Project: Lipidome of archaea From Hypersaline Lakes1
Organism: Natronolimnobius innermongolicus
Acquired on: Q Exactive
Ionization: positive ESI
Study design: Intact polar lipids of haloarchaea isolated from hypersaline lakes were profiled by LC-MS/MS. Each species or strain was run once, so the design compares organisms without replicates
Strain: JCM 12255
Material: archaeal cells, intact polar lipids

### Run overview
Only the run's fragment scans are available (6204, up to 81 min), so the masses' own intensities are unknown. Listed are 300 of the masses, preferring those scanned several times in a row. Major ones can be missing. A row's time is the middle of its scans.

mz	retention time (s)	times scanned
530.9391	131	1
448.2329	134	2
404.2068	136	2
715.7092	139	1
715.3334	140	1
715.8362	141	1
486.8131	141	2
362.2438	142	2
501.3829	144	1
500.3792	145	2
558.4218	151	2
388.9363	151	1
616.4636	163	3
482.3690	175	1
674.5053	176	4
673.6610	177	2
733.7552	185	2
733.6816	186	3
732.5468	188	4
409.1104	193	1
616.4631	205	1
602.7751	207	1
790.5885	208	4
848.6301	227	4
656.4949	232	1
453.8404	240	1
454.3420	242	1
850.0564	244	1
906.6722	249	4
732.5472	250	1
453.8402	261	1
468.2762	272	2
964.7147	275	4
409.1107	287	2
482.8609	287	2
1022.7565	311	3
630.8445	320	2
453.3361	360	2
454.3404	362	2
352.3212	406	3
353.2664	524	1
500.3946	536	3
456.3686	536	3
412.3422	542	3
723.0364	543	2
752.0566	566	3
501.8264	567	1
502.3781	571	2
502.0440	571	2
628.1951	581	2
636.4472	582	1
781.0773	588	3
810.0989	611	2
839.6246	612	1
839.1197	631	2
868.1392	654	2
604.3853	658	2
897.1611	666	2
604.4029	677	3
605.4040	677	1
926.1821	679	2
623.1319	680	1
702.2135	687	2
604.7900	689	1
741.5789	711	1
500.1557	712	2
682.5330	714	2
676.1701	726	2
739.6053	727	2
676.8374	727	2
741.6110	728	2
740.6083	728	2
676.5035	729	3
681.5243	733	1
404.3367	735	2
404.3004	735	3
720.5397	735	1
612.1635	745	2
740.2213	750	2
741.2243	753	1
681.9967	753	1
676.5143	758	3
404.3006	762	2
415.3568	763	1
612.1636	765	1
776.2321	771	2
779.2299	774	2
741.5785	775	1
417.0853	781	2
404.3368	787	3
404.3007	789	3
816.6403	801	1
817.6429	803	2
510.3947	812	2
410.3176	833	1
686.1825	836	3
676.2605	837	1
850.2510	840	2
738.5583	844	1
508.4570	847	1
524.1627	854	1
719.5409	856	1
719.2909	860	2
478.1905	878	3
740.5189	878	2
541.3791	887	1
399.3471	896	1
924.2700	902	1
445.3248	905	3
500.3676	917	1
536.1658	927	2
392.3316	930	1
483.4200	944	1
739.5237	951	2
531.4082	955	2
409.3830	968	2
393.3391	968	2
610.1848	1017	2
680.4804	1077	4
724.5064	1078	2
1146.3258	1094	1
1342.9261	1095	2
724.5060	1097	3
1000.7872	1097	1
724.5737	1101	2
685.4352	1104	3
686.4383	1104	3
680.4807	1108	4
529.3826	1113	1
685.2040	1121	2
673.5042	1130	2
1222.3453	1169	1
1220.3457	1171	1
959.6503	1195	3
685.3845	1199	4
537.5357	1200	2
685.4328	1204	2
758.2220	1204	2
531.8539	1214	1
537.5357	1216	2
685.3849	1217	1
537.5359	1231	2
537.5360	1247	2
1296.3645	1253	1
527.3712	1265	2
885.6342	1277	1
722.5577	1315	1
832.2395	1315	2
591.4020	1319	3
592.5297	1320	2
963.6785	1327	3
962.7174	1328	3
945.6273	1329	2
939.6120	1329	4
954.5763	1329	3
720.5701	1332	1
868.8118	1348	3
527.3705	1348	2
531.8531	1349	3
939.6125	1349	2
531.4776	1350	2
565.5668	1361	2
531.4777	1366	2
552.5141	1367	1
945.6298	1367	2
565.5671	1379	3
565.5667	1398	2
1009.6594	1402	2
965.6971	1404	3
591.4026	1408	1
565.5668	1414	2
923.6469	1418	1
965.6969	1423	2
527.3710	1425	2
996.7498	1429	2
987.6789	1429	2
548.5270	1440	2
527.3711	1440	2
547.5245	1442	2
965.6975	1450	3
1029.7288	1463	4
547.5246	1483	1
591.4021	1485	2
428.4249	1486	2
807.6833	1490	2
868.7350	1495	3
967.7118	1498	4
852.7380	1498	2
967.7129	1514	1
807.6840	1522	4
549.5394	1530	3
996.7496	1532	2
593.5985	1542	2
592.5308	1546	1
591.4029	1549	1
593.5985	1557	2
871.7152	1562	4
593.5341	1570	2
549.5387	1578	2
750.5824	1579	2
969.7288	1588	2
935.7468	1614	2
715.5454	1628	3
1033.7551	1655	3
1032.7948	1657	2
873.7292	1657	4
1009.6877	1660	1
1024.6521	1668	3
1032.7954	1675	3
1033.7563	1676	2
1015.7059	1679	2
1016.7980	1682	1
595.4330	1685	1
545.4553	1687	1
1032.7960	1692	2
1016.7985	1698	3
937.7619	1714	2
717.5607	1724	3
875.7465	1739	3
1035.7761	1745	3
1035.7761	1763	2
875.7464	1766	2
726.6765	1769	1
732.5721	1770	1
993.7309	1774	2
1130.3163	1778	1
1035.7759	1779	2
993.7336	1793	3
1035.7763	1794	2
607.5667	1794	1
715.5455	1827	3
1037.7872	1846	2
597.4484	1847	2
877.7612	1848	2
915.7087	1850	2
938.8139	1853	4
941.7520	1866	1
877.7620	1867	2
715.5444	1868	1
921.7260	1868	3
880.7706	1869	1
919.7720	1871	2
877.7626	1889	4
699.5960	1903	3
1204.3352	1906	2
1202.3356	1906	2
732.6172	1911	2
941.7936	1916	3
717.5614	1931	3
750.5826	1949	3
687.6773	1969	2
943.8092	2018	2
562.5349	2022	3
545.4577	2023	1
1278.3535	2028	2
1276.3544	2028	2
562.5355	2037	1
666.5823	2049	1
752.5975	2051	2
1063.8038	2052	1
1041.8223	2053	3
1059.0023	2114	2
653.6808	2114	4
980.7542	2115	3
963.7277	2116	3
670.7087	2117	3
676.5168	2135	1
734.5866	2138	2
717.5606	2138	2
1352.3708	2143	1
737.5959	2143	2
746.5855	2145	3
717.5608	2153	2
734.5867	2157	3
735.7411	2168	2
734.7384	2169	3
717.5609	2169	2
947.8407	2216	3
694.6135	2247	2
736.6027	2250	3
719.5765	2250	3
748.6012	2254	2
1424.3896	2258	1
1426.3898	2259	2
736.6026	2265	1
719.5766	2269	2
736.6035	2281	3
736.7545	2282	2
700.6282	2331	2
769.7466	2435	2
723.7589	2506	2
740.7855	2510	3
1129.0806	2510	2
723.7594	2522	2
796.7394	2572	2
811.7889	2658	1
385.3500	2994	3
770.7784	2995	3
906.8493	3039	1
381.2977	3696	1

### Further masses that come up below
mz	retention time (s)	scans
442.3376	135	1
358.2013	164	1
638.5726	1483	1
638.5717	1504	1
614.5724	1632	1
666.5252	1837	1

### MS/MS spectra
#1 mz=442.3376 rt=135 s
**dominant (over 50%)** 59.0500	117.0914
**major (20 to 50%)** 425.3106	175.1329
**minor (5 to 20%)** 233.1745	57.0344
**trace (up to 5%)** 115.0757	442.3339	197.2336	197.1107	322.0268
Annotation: [M+NH4]+ of C21H44O8, probably PPG (7), CC(O)COC(C)COC(C)COC(C)COC(C)COC(C)COC(C)CO. (p = 0.85). Likely class: Organooxygen compounds.
Peak assignments: 175.1329 C9H19O3+; 117.0914 C6H13O2+; 115.0757 C6H11O2+; 59.0500 C3H7O+; 57.0344 C3H5O+
Ranked candidates for C21H44O8 [M+NH4]+: PPG (7), CC(O)COC(C)COC(C)COC(C)COC(C)COC(C)COC(C)CO 0.85; CC(O)COCC(C)OCC(C)OCC(C)OCC(C)OCC(C)OCC(C)O 0.03; other 0.12

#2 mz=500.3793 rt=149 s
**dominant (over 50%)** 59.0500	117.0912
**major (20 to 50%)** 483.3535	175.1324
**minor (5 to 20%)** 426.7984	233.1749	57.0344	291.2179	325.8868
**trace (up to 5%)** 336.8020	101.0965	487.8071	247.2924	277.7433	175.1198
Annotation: PPG (8), CC(O)COC(C)COC(C)COC(C)COC(C)COC(C)COC(C)COC(C)CO or a close isomer (C24H50O9, [M+NH4]+). (p = 0.95). Likely class: Organooxygen compounds.
Peak assignments: 483.3535 C24H51O9+ loss of NH3; 233.1749 C12H25O4+; 117.0912 C6H13O2+; 101.0965 C6H13O+; 59.0500 C3H7O+; 57.0344 C3H5O+
Ranked candidates for C24H50O9 [M+NH4]+: PPG (8), CC(O)COC(C)COC(C)COC(C)COC(C)COC(C)COC(C)COC(C)CO 0.50; CC(O)COC(C)COC(C)COC(C)COCC(C)OCC(C)OCC(C)OCC(C)O 0.06; other 0.44

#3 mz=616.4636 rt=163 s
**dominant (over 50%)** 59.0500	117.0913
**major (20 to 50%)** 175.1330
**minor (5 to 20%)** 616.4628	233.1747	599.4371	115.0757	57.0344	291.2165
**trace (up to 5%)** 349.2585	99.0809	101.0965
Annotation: [M+NH4]+ of C30H62O11, probably PPG (10), CC(O)COC(C)COC(C)COC(C)COC(C)COC(C)COC(C)COC(C)COC(C)COC(C)CO. (p = 0.80). Likely class: Organooxygen compounds.
Peak assignments: 616.4628 precursor; 175.1330 C9H19O3+; 117.0913 C6H13O2+; 115.0757 C6H11O2+; 59.0500 C3H7O+; 57.0344 C3H5O+
Ranked candidates for C30H62O11 [M+NH4]+: PPG (10), CC(O)COC(C)COC(C)COC(C)COC(C)COC(C)COC(C)COC(C)COC(C)COC(C)CO 0.80; CC(O)COC(C)COC(C)COC(C)COC(C)COCC(C)OCC(C)OCC(C)OCC(C)OCC(C)O 0.06; other 0.14

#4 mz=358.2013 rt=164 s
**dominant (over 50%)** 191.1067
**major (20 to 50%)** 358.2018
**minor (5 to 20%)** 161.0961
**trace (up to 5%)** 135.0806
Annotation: Best structure, with high confidence: Bisphenol A diglycidyl ether, CC(C)(c1ccc(OCC2CO2)cc1)c1ccc(OCC2CO2)cc1 (C21H24O4, [M+NH4]+). (p = 0.90). Likely class: Benzene and substituted derivatives.
Peak assignments: 358.2018 precursor; 191.1067 C12H15O2+ (piece *C(C)(C)c1ccc(OCC2CO2)cc1); 161.0961 C11H13O+; 135.0806 C9H11O+
Ranked candidates for C21H24O4 [M+NH4]+: Bisphenol A diglycidyl ether, CC(C)(c1ccc(OCC2CO2)cc1)c1ccc(OCC2CO2)cc1 0.90; other 0.10

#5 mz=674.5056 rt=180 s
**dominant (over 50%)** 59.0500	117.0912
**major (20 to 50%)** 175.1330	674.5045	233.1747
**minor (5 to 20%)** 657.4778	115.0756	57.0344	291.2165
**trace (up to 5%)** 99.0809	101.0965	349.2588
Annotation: [M+NH4]+ of C33H68O12, probably PPG (11), CC(O)COC(C)COC(C)COC(C)COC(C)COC(C)COC(C)COC(C)COC(C)COC(C)COC(C)CO. (p = 0.72). Likely class: Organooxygen compounds.
Peak assignments: 674.5045 precursor; 175.1330 C9H19O3+; 117.0912 C6H13O2+; 115.0756 C6H11O2+; 101.0965 C6H13O+; 99.0809 C6H11O+; 59.0500 C3H7O+; 57.0344 C3H5O+
Ranked candidates for C33H68O12 [M+NH4]+: PPG (11), CC(O)COC(C)COC(C)COC(C)COC(C)COC(C)COC(C)COC(C)COC(C)COC(C)COC(C)CO 0.72; other 0.28

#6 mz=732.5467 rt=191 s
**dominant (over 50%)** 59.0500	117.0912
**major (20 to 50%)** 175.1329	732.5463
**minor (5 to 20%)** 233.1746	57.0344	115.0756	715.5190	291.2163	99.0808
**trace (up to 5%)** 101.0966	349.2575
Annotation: Tentatively PPG (12), CC(O)COC(C)COC(C)COC(C)COC(C)COC(C)COC(C)COC(C)COC(C)COC(C)COC(C)COC(C)CO (C36H74O13, [M+NH4]+). (p = 0.67). Likely class: Organooxygen compounds.
Peak assignments: 732.5463 precursor; 175.1329 C9H19O3+; 117.0912 C6H13O2+; 115.0756 C6H11O2+; 101.0966 C6H13O+; 99.0808 C6H11O+; 59.0500 C3H7O+; 57.0344 C3H5O+
Ranked candidates for C36H74O13 [M+NH4]+: PPG (12), CC(O)COC(C)COC(C)COC(C)COC(C)COC(C)COC(C)COC(C)COC(C)COC(C)COC(C)COC(C)CO 0.67; other 0.33

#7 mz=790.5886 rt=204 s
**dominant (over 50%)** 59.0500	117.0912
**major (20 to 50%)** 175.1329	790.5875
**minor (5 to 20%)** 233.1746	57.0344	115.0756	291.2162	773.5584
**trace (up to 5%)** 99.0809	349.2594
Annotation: Tentatively CC(O)COC(C)COC(C)COC(C)COC(C)COC(C)COC(C)COC(C)COC(C)COC(C)COC(C)COC(C)COC(C)CO (C39H80O14, [M+NH4]+). (p = 0.59). Likely class: Organooxygen compounds.
Peak assignments: 790.5875 precursor; 175.1329 C9H19O3+; 117.0912 C6H13O2+; 115.0756 C6H11O2+; 99.0809 C6H11O+; 59.0500 C3H7O+; 57.0344 C3H5O+
Ranked candidates for C39H80O14 [M+NH4]+: CC(O)COC(C)COC(C)COC(C)COC(C)COC(C)COC(C)COC(C)COC(C)COC(C)COC(C)COC(C)COC(C)CO 0.59; other 0.41

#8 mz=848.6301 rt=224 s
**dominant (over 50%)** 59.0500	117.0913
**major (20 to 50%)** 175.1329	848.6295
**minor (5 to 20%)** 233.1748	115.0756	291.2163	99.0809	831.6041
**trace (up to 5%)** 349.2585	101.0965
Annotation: [M+NH4]+ of C42H86O15; a weak lead is CC(O)COC(C)COC(C)COC(C)COC(C)COC(C)COC(C)COC(C)COC(C)COC(C)COC(C)COC(C)COC(C)COC(C)CO or something close to it. (p = 0.52). Likely class: Organooxygen compounds.
Peak assignments: 848.6295 precursor; 175.1329 C9H19O3+; 117.0913 C6H13O2+; 115.0756 C6H11O2+; 101.0965 C6H13O+; 99.0809 C6H11O+; 59.0500 C3H7O+
Ranked candidates for C42H86O15 [M+NH4]+: CC(O)COC(C)COC(C)COC(C)COC(C)COC(C)COC(C)COC(C)COC(C)COC(C)COC(C)COC(C)COC(C)COC(C)CO 0.46; other 0.54

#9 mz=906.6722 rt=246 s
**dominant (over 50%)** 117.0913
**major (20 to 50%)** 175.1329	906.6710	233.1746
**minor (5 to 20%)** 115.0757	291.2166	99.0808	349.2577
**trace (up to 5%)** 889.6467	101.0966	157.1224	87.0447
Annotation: [M+NH4]+ of C45H92O16, probably CC(O)COC(C)COC(C)COC(C)COC(C)COC(C)COC(C)COC(C)COC(C)COC(C)COC(C)COC(C)COC(C)COC(C)COC(C)CO. (p = 0.76). Likely class: Organooxygen compounds.
Peak assignments: 906.6710 precursor; 175.1329 C9H19O3+; 117.0913 C6H13O2+; 115.0757 C6H11O2+; 101.0966 C6H13O+; 99.0808 C6H11O+
Ranked candidates for C45H92O16 [M+NH4]+: CC(O)COC(C)COC(C)COC(C)COC(C)COC(C)COC(C)COC(C)COC(C)COC(C)COC(C)COC(C)COC(C)COC(C)COC(C)CO 0.76; other 0.24

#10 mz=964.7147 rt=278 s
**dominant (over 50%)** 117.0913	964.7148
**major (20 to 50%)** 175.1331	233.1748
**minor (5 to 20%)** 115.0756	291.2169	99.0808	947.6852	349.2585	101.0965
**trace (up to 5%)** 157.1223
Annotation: [M+NH4]+ of C48H98O17, probably CC(O)COC(C)COC(C)COC(C)COC(C)COC(C)COC(C)COC(C)COC(C)COC(C)COC(C)COC(C)COC(C)COC(C)COC(C)COC(C)CO. (p = 0.74). Likely class: Organooxygen compounds.
Peak assignments: 964.7148 precursor; 175.1331 C9H19O3+; 117.0913 C6H13O2+; 115.0756 C6H11O2+; 101.0965 C6H13O+; 99.0808 C6H11O+
Ranked candidates for C48H98O17 [M+NH4]+: CC(O)COC(C)COC(C)COC(C)COC(C)COC(C)COC(C)COC(C)COC(C)COC(C)COC(C)COC(C)COC(C)COC(C)COC(C)COC(C)CO 0.74; other 0.26

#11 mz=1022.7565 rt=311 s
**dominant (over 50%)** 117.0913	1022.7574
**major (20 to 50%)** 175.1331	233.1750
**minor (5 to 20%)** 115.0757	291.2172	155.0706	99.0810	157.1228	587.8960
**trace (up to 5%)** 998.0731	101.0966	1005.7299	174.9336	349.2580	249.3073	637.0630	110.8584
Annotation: Tentatively CC(O)COC(C)COC(C)COC(C)COC(C)COC(C)COC(C)COC(C)COC(C)COC(C)COC(C)COC(C)COC(C)COC(C)COC(C)COC(C)COC(C)CO (C51H104O18, [M+NH4]+). (p = 0.58).
Peak assignments: 1022.7574 precursor; 291.2172 C15H31O5+; 233.1750 C12H25O4+; 175.1331 C9H19O3+; 157.1228 C9H17O2+; 155.0706 C8H11O3+; 117.0913 C6H13O2+; 115.0757 C6H11O2+; 101.0966 C6H13O+; 99.0810 C6H11O+
Ranked candidates for C51H104O18 [M+NH4]+: CC(O)COC(C)COC(C)COC(C)COC(C)COC(C)COC(C)COC(C)COC(C)COC(C)COC(C)COC(C)COC(C)COC(C)COC(C)COC(C)COC(C)CO 0.58; other 0.42

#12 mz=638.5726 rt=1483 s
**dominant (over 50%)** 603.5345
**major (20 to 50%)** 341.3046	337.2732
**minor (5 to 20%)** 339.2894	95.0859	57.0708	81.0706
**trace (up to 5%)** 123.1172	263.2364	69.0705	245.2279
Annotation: [M+NH4]+ of DG 36:2, C39H72O5 (rule-based lipid annotation). Sum composition; the individual chains are not resolved.
Peak assignments: 123.1172 C9H15+; 95.0859 C7H11+; 81.0706 C6H9+; 57.0708 C4H9+

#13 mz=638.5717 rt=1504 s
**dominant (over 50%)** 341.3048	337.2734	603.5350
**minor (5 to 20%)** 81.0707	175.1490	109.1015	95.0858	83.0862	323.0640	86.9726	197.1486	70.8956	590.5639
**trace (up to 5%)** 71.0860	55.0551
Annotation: Lipid: DG 18:0_18:2 (C39H72O5, [M+NH4]+).
Peak assignments: 175.1490 C13H19+; 109.1015 C8H13+; 95.0858 C7H11+; 83.0862 C6H11+; 81.0707 C6H9+; 71.0860 C5H11+

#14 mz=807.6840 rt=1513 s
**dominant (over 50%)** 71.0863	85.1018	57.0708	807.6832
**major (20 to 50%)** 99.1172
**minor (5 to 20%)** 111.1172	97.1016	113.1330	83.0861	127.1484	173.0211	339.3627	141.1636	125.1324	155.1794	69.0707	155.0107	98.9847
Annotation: [M+H]+ of C46H95O8P; a weak lead is 3-[glycerolylphosphonyl]-[1,2-di-phytanyl]glycerol, CC(C)CCCC(C)CCCC(C)CCCC(C)CCOCC(COP(=O)(O)OCC(O)CO)OCCC(C)CCCC(C)CCCC(C)CCCC(C)C or something close to it. (p = 0.51).
Peak assignments: 807.6832 precursor; 339.3627 C23H47O+; 173.0211 C3H10O6P+; 155.1794 C11H23+; 155.0107 C3H8O5P+; 141.1636 C10H21+; 127.1484 C9H19+; 125.1324 C9H17+; 113.1330 C8H17+; 111.1172 C8H15+; 99.1172 C7H15+; 98.9847 H4O4P+; 97.1016 C7H13+; 85.1018 C6H13+; 83.0861 C6H11+; 71.0863 C5H11+; 69.0707 C5H9+; 57.0708 C4H9+
Ranked candidates for C46H95O8P [M+H]+: 3-[glycerolylphosphonyl]-[1,2-di-phytanyl]glycerol, CC(C)CCCC(C)CCCC(C)CCCC(C)CCOCC(COP(=O)(O)OCC(O)CO)OCCC(C)CCCC(C)CCCC(C)CCCC(C)C 0.42; other 0.58

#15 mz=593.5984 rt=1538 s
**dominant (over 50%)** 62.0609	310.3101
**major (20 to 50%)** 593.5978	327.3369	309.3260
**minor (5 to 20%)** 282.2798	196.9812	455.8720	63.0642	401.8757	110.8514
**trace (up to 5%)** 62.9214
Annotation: [M+H]+ of C38H76N2O2; a weak lead is CCCCCCCCCCCCCCCCCC(=O)NCCNC(=O)CCCCCCCCCCCCCCCCC or something close to it.

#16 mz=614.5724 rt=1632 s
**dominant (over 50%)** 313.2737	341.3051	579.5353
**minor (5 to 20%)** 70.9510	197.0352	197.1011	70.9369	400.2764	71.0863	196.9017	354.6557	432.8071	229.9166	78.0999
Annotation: diacylglycerol; DG 16:0_18:0; C37H72O5; [M+NH4]+.
Peak assignments: 71.0863 C5H11+

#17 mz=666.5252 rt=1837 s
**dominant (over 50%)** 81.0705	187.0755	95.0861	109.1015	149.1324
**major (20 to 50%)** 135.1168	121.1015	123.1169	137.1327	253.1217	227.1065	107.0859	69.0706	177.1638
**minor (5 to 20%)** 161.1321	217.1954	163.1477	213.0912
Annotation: [M+NH4]+ of C46H64O2; a weak lead is menaquinone-7, CC(C)=CCCC(C)=CCCC(C)=CCCC(C)=CCCC(C)=CCCC(C)=CCCC(C)=CCC1=C(C)C(=O)c2ccccc2C1=O or something close to it. (p = 0.51). Likely class: Prenol lipids.
Peak assignments: 217.1954 C16H25+; 213.0912 C14H13O2+; 187.0755 C12H11O2+; 177.1638 C13H21+; 149.1324 C11H17+; 137.1327 C10H17+; 135.1168 C10H15+; 123.1169 C9H15+; 121.1015 C9H13+; 109.1015 C8H13+; 107.0859 C8H11+; 95.0861 C7H11+; 81.0705 C6H9+; 69.0706 C5H9+
Ranked candidates for C46H64O2 [M+NH4]+: menaquinone-7, CC(C)=CCCC(C)=CCCC(C)=CCCC(C)=CCCC(C)=CCCC(C)=CCCC(C)=CCC1=C(C)C(=O)c2ccccc2C1=O 0.25; CC(C)=CCCC(C)=CCCC(C)=CCCC(C)=CC(CC=C(C)CCC=C(C)CCC=C(C)C)C1=C(C)C(=O)c2ccccc2C1=O 0.04; other 0.71

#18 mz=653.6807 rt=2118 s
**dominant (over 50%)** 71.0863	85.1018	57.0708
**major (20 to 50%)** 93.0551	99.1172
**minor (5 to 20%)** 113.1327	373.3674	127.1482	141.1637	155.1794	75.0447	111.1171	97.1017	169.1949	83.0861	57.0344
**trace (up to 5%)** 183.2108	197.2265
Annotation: [M+H]+ of C43H88O3; a weak lead is Archaeol, CC(C)CCCC(C)CCCC(C)CCCC(C)CCOCC(CO)OCCC(C)CCCC(C)CCCC(C)CCCC(C)C or something close to it. (p = 0.52). Likely class: Prenol lipids.
Peak assignments: 197.2265 C14H29+; 183.2108 C13H27+; 155.1794 C11H23+; 141.1637 C10H21+; 127.1482 C9H19+; 113.1327 C8H17+; 111.1171 C8H15+; 99.1172 C7H15+; 97.1017 C7H13+; 93.0551 C3H9O3+; 85.1018 C6H13+; 83.0861 C6H11+; 75.0447 C3H7O2+; 71.0863 C5H11+; 57.0708 C4H9+; 57.0344 C3H5O+
Ranked candidates for C43H88O3 [M+H]+: Archaeol, CC(C)CCCC(C)CCCC(C)CCCC(C)CCOCC(CO)OCCC(C)CCCC(C)CCCC(C)CCCC(C)C 0.38; 1,3-bis(3,7,11,15-tetramethylhexadecoxy)propan-2-ol, CC(C)CCCC(C)CCCC(C)CCCC(C)CCOCC(O)COCCC(C)CCCC(C)CCCC(C)CCCC(C)C 0.07; other 0.55

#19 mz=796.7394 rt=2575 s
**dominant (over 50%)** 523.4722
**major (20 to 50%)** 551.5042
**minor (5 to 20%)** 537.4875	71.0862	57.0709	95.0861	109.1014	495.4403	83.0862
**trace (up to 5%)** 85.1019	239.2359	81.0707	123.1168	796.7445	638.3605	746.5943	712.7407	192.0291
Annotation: triacylglycerol; TG 46:0; C49H94O6; [M+NH4]+. Sum composition; the individual chains are not resolved.
Peak assignments: 796.7445 precursor; 551.5042 C35H67O4+; 123.1168 C9H15+; 109.1014 C8H13+; 95.0861 C7H11+; 85.1019 C6H13+; 83.0862 C6H11+; 81.0707 C6H9+; 71.0862 C5H11+; 57.0709 C4H9+

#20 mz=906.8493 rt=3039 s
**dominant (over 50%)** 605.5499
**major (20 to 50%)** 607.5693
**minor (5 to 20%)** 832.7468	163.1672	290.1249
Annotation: Lipid: TG 54:1 (C57H108O6, [M+NH4]+).
Peak assignments: 607.5693 C39H75O4+

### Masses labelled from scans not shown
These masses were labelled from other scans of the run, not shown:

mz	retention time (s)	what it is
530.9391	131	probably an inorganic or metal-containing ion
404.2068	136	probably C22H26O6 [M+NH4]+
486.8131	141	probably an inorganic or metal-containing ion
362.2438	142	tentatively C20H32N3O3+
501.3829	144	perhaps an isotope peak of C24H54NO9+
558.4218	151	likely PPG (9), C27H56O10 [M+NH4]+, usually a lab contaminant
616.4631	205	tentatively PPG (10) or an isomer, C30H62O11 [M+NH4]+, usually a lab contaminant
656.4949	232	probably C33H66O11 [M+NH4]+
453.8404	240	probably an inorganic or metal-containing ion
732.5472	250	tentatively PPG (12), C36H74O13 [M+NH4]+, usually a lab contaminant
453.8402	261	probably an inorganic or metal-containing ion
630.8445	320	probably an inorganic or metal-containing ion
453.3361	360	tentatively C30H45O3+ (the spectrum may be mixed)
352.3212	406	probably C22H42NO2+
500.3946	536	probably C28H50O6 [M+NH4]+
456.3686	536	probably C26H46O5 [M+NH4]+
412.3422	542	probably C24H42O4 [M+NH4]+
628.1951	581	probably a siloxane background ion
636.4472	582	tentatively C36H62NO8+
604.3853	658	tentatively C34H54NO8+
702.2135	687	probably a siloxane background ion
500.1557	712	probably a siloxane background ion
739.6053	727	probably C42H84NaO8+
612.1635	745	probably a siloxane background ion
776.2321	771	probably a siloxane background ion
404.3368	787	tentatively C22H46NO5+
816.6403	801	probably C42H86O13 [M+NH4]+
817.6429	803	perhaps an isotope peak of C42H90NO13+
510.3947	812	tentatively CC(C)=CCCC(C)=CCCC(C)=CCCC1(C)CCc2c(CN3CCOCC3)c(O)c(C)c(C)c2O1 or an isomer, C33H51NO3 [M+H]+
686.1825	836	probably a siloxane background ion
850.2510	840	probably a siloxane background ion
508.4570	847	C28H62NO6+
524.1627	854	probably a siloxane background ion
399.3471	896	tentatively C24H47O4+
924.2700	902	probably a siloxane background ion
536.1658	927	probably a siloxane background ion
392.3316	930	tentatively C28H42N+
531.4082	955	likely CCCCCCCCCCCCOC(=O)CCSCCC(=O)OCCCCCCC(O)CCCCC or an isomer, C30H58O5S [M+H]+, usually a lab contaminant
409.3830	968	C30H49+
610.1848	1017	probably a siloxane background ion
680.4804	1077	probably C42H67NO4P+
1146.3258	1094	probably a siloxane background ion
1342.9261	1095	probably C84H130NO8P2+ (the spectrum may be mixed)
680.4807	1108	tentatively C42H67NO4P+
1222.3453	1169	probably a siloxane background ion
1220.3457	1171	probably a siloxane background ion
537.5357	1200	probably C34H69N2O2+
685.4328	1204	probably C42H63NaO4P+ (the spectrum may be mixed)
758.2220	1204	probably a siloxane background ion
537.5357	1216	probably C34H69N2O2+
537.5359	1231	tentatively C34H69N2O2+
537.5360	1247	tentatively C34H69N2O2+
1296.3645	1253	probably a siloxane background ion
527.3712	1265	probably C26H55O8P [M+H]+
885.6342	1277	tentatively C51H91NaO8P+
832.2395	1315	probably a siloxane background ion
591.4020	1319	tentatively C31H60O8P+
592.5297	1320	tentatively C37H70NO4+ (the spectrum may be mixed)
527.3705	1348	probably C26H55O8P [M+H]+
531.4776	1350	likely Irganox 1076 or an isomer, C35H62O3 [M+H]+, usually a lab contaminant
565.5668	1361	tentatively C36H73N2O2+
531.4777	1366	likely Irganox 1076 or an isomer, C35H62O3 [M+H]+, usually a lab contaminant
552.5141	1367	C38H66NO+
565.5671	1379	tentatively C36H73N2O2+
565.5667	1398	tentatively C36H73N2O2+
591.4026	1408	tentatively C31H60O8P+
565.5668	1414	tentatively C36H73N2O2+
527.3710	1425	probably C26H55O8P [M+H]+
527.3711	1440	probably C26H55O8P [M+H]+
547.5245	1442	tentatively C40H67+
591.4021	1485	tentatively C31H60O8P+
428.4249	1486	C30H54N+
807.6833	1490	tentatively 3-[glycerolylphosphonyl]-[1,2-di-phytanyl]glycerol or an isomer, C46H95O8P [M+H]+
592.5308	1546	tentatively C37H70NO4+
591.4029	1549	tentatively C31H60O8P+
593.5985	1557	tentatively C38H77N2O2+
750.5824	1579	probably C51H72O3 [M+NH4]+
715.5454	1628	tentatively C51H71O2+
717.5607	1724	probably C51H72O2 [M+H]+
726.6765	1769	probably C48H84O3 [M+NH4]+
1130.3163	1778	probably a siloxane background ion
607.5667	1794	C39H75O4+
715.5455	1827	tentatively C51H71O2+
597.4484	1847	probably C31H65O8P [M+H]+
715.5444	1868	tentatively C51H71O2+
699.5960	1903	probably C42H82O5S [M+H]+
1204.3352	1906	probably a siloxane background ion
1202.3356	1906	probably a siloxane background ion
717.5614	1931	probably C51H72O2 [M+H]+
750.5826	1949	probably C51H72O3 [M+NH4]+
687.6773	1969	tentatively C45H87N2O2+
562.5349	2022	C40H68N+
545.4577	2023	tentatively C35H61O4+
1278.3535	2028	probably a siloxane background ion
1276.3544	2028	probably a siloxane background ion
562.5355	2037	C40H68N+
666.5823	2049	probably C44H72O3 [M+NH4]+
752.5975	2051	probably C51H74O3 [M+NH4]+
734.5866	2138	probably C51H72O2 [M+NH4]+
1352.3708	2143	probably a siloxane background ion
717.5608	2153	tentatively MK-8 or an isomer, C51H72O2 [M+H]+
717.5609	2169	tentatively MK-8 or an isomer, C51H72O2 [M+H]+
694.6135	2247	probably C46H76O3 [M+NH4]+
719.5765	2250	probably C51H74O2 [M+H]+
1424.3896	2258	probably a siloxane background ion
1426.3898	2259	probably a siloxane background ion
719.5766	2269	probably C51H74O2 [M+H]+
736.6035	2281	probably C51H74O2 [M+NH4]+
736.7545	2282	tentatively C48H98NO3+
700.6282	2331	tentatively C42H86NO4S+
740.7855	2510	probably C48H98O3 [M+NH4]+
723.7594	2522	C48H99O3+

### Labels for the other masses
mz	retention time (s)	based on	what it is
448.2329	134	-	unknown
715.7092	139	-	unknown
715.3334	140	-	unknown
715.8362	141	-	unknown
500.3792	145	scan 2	PPG (8) or an isomer, C24H50O9 [M+NH4]+, usually a lab contaminant
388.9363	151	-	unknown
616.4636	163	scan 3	likely PPG (10), C30H62O11 [M+NH4]+, usually a lab contaminant
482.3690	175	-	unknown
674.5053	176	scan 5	likely PPG (11), C33H68O12 [M+NH4]+, usually a lab contaminant
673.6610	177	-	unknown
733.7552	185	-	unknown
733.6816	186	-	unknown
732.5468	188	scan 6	tentatively PPG (12), C36H74O13 [M+NH4]+, usually a lab contaminant
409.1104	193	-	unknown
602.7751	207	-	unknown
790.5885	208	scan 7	tentatively CC(O)COC(C)COC(C)COC(C)COC(C)COC(C)COC(C)COC(C)COC(C)COC(C)COC(C)COC(C)COC(C)CO, C39H80O14 [M+NH4]+, usually a lab contaminant
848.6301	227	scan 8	tentatively CC(O)COC(C)COC(C)COC(C)COC(C)COC(C)COC(C)COC(C)COC(C)COC(C)COC(C)COC(C)COC(C)COC(C)CO or an isomer, C42H86O15 [M+NH4]+, usually a lab contaminant
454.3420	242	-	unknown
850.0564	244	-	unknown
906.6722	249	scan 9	likely CC(O)COC(C)COC(C)COC(C)COC(C)COC(C)COC(C)COC(C)COC(C)COC(C)COC(C)COC(C)COC(C)COC(C)COC(C)CO, C45H92O16 [M+NH4]+, usually a lab contaminant
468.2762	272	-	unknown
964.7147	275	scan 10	likely CC(O)COC(C)COC(C)COC(C)COC(C)COC(C)COC(C)COC(C)COC(C)COC(C)COC(C)COC(C)COC(C)COC(C)COC(C)COC(C)CO, C48H98O17 [M+NH4]+, usually a lab contaminant
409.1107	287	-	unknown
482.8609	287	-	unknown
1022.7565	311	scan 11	tentatively CC(O)COC(C)COC(C)COC(C)COC(C)COC(C)COC(C)COC(C)COC(C)COC(C)COC(C)COC(C)COC(C)COC(C)COC(C)COC(C)COC(C)CO, C51H104O18 [M+NH4]+, usually a lab contaminant
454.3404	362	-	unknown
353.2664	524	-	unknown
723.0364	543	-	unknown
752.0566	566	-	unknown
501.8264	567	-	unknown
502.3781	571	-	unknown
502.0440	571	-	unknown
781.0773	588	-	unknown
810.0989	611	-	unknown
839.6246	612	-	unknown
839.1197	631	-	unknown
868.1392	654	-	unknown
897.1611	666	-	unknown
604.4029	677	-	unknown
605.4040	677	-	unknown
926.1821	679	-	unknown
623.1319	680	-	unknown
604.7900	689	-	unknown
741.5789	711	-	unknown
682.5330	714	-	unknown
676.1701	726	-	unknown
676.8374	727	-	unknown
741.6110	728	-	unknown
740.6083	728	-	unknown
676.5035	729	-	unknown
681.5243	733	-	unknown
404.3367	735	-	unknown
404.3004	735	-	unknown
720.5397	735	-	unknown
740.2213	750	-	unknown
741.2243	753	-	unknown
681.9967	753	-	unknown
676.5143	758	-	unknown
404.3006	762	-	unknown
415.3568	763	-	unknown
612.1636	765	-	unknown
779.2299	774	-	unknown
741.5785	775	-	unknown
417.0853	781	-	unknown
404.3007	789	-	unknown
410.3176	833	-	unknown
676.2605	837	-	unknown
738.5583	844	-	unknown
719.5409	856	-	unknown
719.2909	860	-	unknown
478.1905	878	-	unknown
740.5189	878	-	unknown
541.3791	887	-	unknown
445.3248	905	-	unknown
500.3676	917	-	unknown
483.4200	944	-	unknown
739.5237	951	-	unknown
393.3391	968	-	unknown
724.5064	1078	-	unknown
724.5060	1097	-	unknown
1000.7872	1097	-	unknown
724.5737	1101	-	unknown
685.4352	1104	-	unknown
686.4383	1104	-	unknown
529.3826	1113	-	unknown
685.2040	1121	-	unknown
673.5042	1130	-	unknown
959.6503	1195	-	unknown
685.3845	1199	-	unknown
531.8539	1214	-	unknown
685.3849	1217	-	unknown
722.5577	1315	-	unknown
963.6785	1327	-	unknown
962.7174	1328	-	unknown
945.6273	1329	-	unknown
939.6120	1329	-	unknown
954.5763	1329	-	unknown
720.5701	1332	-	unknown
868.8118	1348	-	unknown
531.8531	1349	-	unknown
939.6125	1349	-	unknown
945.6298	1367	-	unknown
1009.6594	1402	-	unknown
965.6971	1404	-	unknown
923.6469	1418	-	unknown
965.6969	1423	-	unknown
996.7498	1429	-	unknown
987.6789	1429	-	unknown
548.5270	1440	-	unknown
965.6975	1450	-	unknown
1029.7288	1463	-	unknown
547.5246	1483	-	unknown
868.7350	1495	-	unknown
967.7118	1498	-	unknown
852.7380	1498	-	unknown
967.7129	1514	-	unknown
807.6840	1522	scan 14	tentatively 3-[glycerolylphosphonyl]-[1,2-di-phytanyl]glycerol or an isomer, C46H95O8P [M+H]+
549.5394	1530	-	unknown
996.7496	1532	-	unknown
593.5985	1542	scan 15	tentatively CCCCCCCCCCCCCCCCCC(=O)NCCNC(=O)CCCCCCCCCCCCCCCCC or an isomer, C38H76N2O2 [M+H]+, usually a lab contaminant
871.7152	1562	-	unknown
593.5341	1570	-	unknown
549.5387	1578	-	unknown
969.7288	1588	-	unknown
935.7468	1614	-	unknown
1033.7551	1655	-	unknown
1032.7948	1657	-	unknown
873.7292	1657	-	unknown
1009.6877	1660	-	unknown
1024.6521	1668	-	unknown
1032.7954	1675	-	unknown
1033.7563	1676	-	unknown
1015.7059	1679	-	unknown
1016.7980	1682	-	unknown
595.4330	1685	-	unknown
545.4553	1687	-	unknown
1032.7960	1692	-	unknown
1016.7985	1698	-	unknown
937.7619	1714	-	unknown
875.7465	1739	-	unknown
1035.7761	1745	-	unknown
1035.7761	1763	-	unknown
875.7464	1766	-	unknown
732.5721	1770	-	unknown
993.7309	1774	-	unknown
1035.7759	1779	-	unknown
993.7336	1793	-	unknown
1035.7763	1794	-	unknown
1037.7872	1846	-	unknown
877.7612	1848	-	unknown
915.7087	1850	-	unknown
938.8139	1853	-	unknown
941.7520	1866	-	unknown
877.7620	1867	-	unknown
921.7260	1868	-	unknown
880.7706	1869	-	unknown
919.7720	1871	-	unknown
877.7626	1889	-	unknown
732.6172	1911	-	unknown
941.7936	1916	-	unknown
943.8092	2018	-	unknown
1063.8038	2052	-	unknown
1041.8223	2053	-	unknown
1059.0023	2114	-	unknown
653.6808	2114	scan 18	tentatively Archaeol or an isomer, C43H88O3 [M+H]+
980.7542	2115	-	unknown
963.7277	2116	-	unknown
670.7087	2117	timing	probably [M+NH4]+ of the molecule that gives 653.6808 (tentatively Archaeol or an isomer)
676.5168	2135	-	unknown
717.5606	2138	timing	probably [M+H]+ of the molecule that gives 734.5866 (C51H72O2)
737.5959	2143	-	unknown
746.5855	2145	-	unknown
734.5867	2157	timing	probably [M+NH4]+ of the molecule that gives 717.5608 (tentatively MK-8 or an isomer)
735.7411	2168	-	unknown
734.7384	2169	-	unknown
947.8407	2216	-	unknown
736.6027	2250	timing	probably [M+NH4]+ of the molecule that gives 719.5765 (C51H74O2)
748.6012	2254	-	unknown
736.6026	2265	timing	probably [M+NH4]+ of the molecule that gives 719.5766 (C51H74O2)
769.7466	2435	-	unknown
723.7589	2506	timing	probably [M+H]+ of the molecule that gives 740.7855 (C48H98O3)
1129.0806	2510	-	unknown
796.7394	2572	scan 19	TG 46:0, C49H94O6 [M+NH4]+
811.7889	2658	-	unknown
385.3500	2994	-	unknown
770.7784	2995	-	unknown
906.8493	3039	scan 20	TG 54:1, C57H108O6 [M+NH4]+
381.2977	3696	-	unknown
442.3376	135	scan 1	likely PPG (7), C21H44O8 [M+NH4]+, usually a lab contaminant
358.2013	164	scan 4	Bisphenol A diglycidyl ether, C21H24O4 [M+NH4]+, usually a lab contaminant
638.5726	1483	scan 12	DG 36:2, C39H72O5 [M+NH4]+
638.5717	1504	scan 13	DG 18:0_18:2, C39H72O5 [M+NH4]+
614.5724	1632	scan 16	DG 16:0_18:0, C37H72O5 [M+NH4]+
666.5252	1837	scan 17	tentatively menaquinone-7 or an isomer, C46H64O2 [M+NH4]+

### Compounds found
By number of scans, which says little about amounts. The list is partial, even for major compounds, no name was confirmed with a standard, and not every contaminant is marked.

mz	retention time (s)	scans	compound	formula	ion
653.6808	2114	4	tentatively Archaeol or an isomer	C43H88O3	[M+H]+
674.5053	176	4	likely PPG (11), usually a lab contaminant	C33H68O12	[M+NH4]+
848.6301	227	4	tentatively CC(O)COC(C)COC(C)COC(C)COC(C)COC(C)COC(C)COC(C)COC(C)COC(C)COC(C)COC(C)COC(C)COC(C)CO or an isomer, usually a lab contaminant	C42H86O15	[M+NH4]+
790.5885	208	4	tentatively CC(O)COC(C)COC(C)COC(C)COC(C)COC(C)COC(C)COC(C)COC(C)COC(C)COC(C)COC(C)COC(C)CO, usually a lab contaminant	C39H80O14	[M+NH4]+
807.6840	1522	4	tentatively 3-[glycerolylphosphonyl]-[1,2-di-phytanyl]glycerol or an isomer	C46H95O8P	[M+H]+
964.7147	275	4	likely CC(O)COC(C)COC(C)COC(C)COC(C)COC(C)COC(C)COC(C)COC(C)COC(C)COC(C)COC(C)COC(C)COC(C)COC(C)COC(C)CO, usually a lab contaminant	C48H98O17	[M+NH4]+
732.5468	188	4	tentatively PPG (12), usually a lab contaminant	C36H74O13	[M+NH4]+
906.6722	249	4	likely CC(O)COC(C)COC(C)COC(C)COC(C)COC(C)COC(C)COC(C)COC(C)COC(C)COC(C)COC(C)COC(C)COC(C)COC(C)CO, usually a lab contaminant	C45H92O16	[M+NH4]+
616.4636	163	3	likely PPG (10), usually a lab contaminant	C30H62O11	[M+NH4]+
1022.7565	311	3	tentatively CC(O)COC(C)COC(C)COC(C)COC(C)COC(C)COC(C)COC(C)COC(C)COC(C)COC(C)COC(C)COC(C)COC(C)COC(C)COC(C)COC(C)CO, usually a lab contaminant	C51H104O18	[M+NH4]+
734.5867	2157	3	tentatively MK-8 or an isomer	C51H72O2	probably [M+NH4]+
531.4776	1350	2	likely Irganox 1076 or an isomer, usually a lab contaminant	C35H62O3	[M+H]+
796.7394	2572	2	TG 46:0	C49H94O6	[M+NH4]+
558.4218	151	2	likely PPG (9), usually a lab contaminant	C27H56O10	[M+NH4]+
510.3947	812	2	tentatively CC(C)=CCCC(C)=CCCC(C)=CCCC1(C)CCc2c(CN3CCOCC3)c(O)c(C)c(C)c2O1 or an isomer	C33H51NO3	[M+H]+
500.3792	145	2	PPG (8) or an isomer, usually a lab contaminant	C24H50O9	[M+NH4]+
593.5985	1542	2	tentatively CCCCCCCCCCCCCCCCCC(=O)NCCNC(=O)CCCCCCCCCCCCCCCCC or an isomer, usually a lab contaminant	C38H76N2O2	[M+H]+
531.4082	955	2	likely CCCCCCCCCCCCOC(=O)CCSCCC(=O)OCCCCCCC(O)CCCCC or an isomer, usually a lab contaminant	C30H58O5S	[M+H]+
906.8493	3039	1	TG 54:1	C57H108O6	[M+NH4]+
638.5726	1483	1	DG 36:2	C39H72O5	[M+NH4]+
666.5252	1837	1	tentatively menaquinone-7 or an isomer	C46H64O2	[M+NH4]+
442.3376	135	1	likely PPG (7), usually a lab contaminant	C21H44O8	[M+NH4]+
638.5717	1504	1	DG 18:0_18:2	C39H72O5	[M+NH4]+
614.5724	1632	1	DG 16:0_18:0	C37H72O5	[M+NH4]+
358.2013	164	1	Bisphenol A diglycidyl ether, usually a lab contaminant	C21H24O4	[M+NH4]+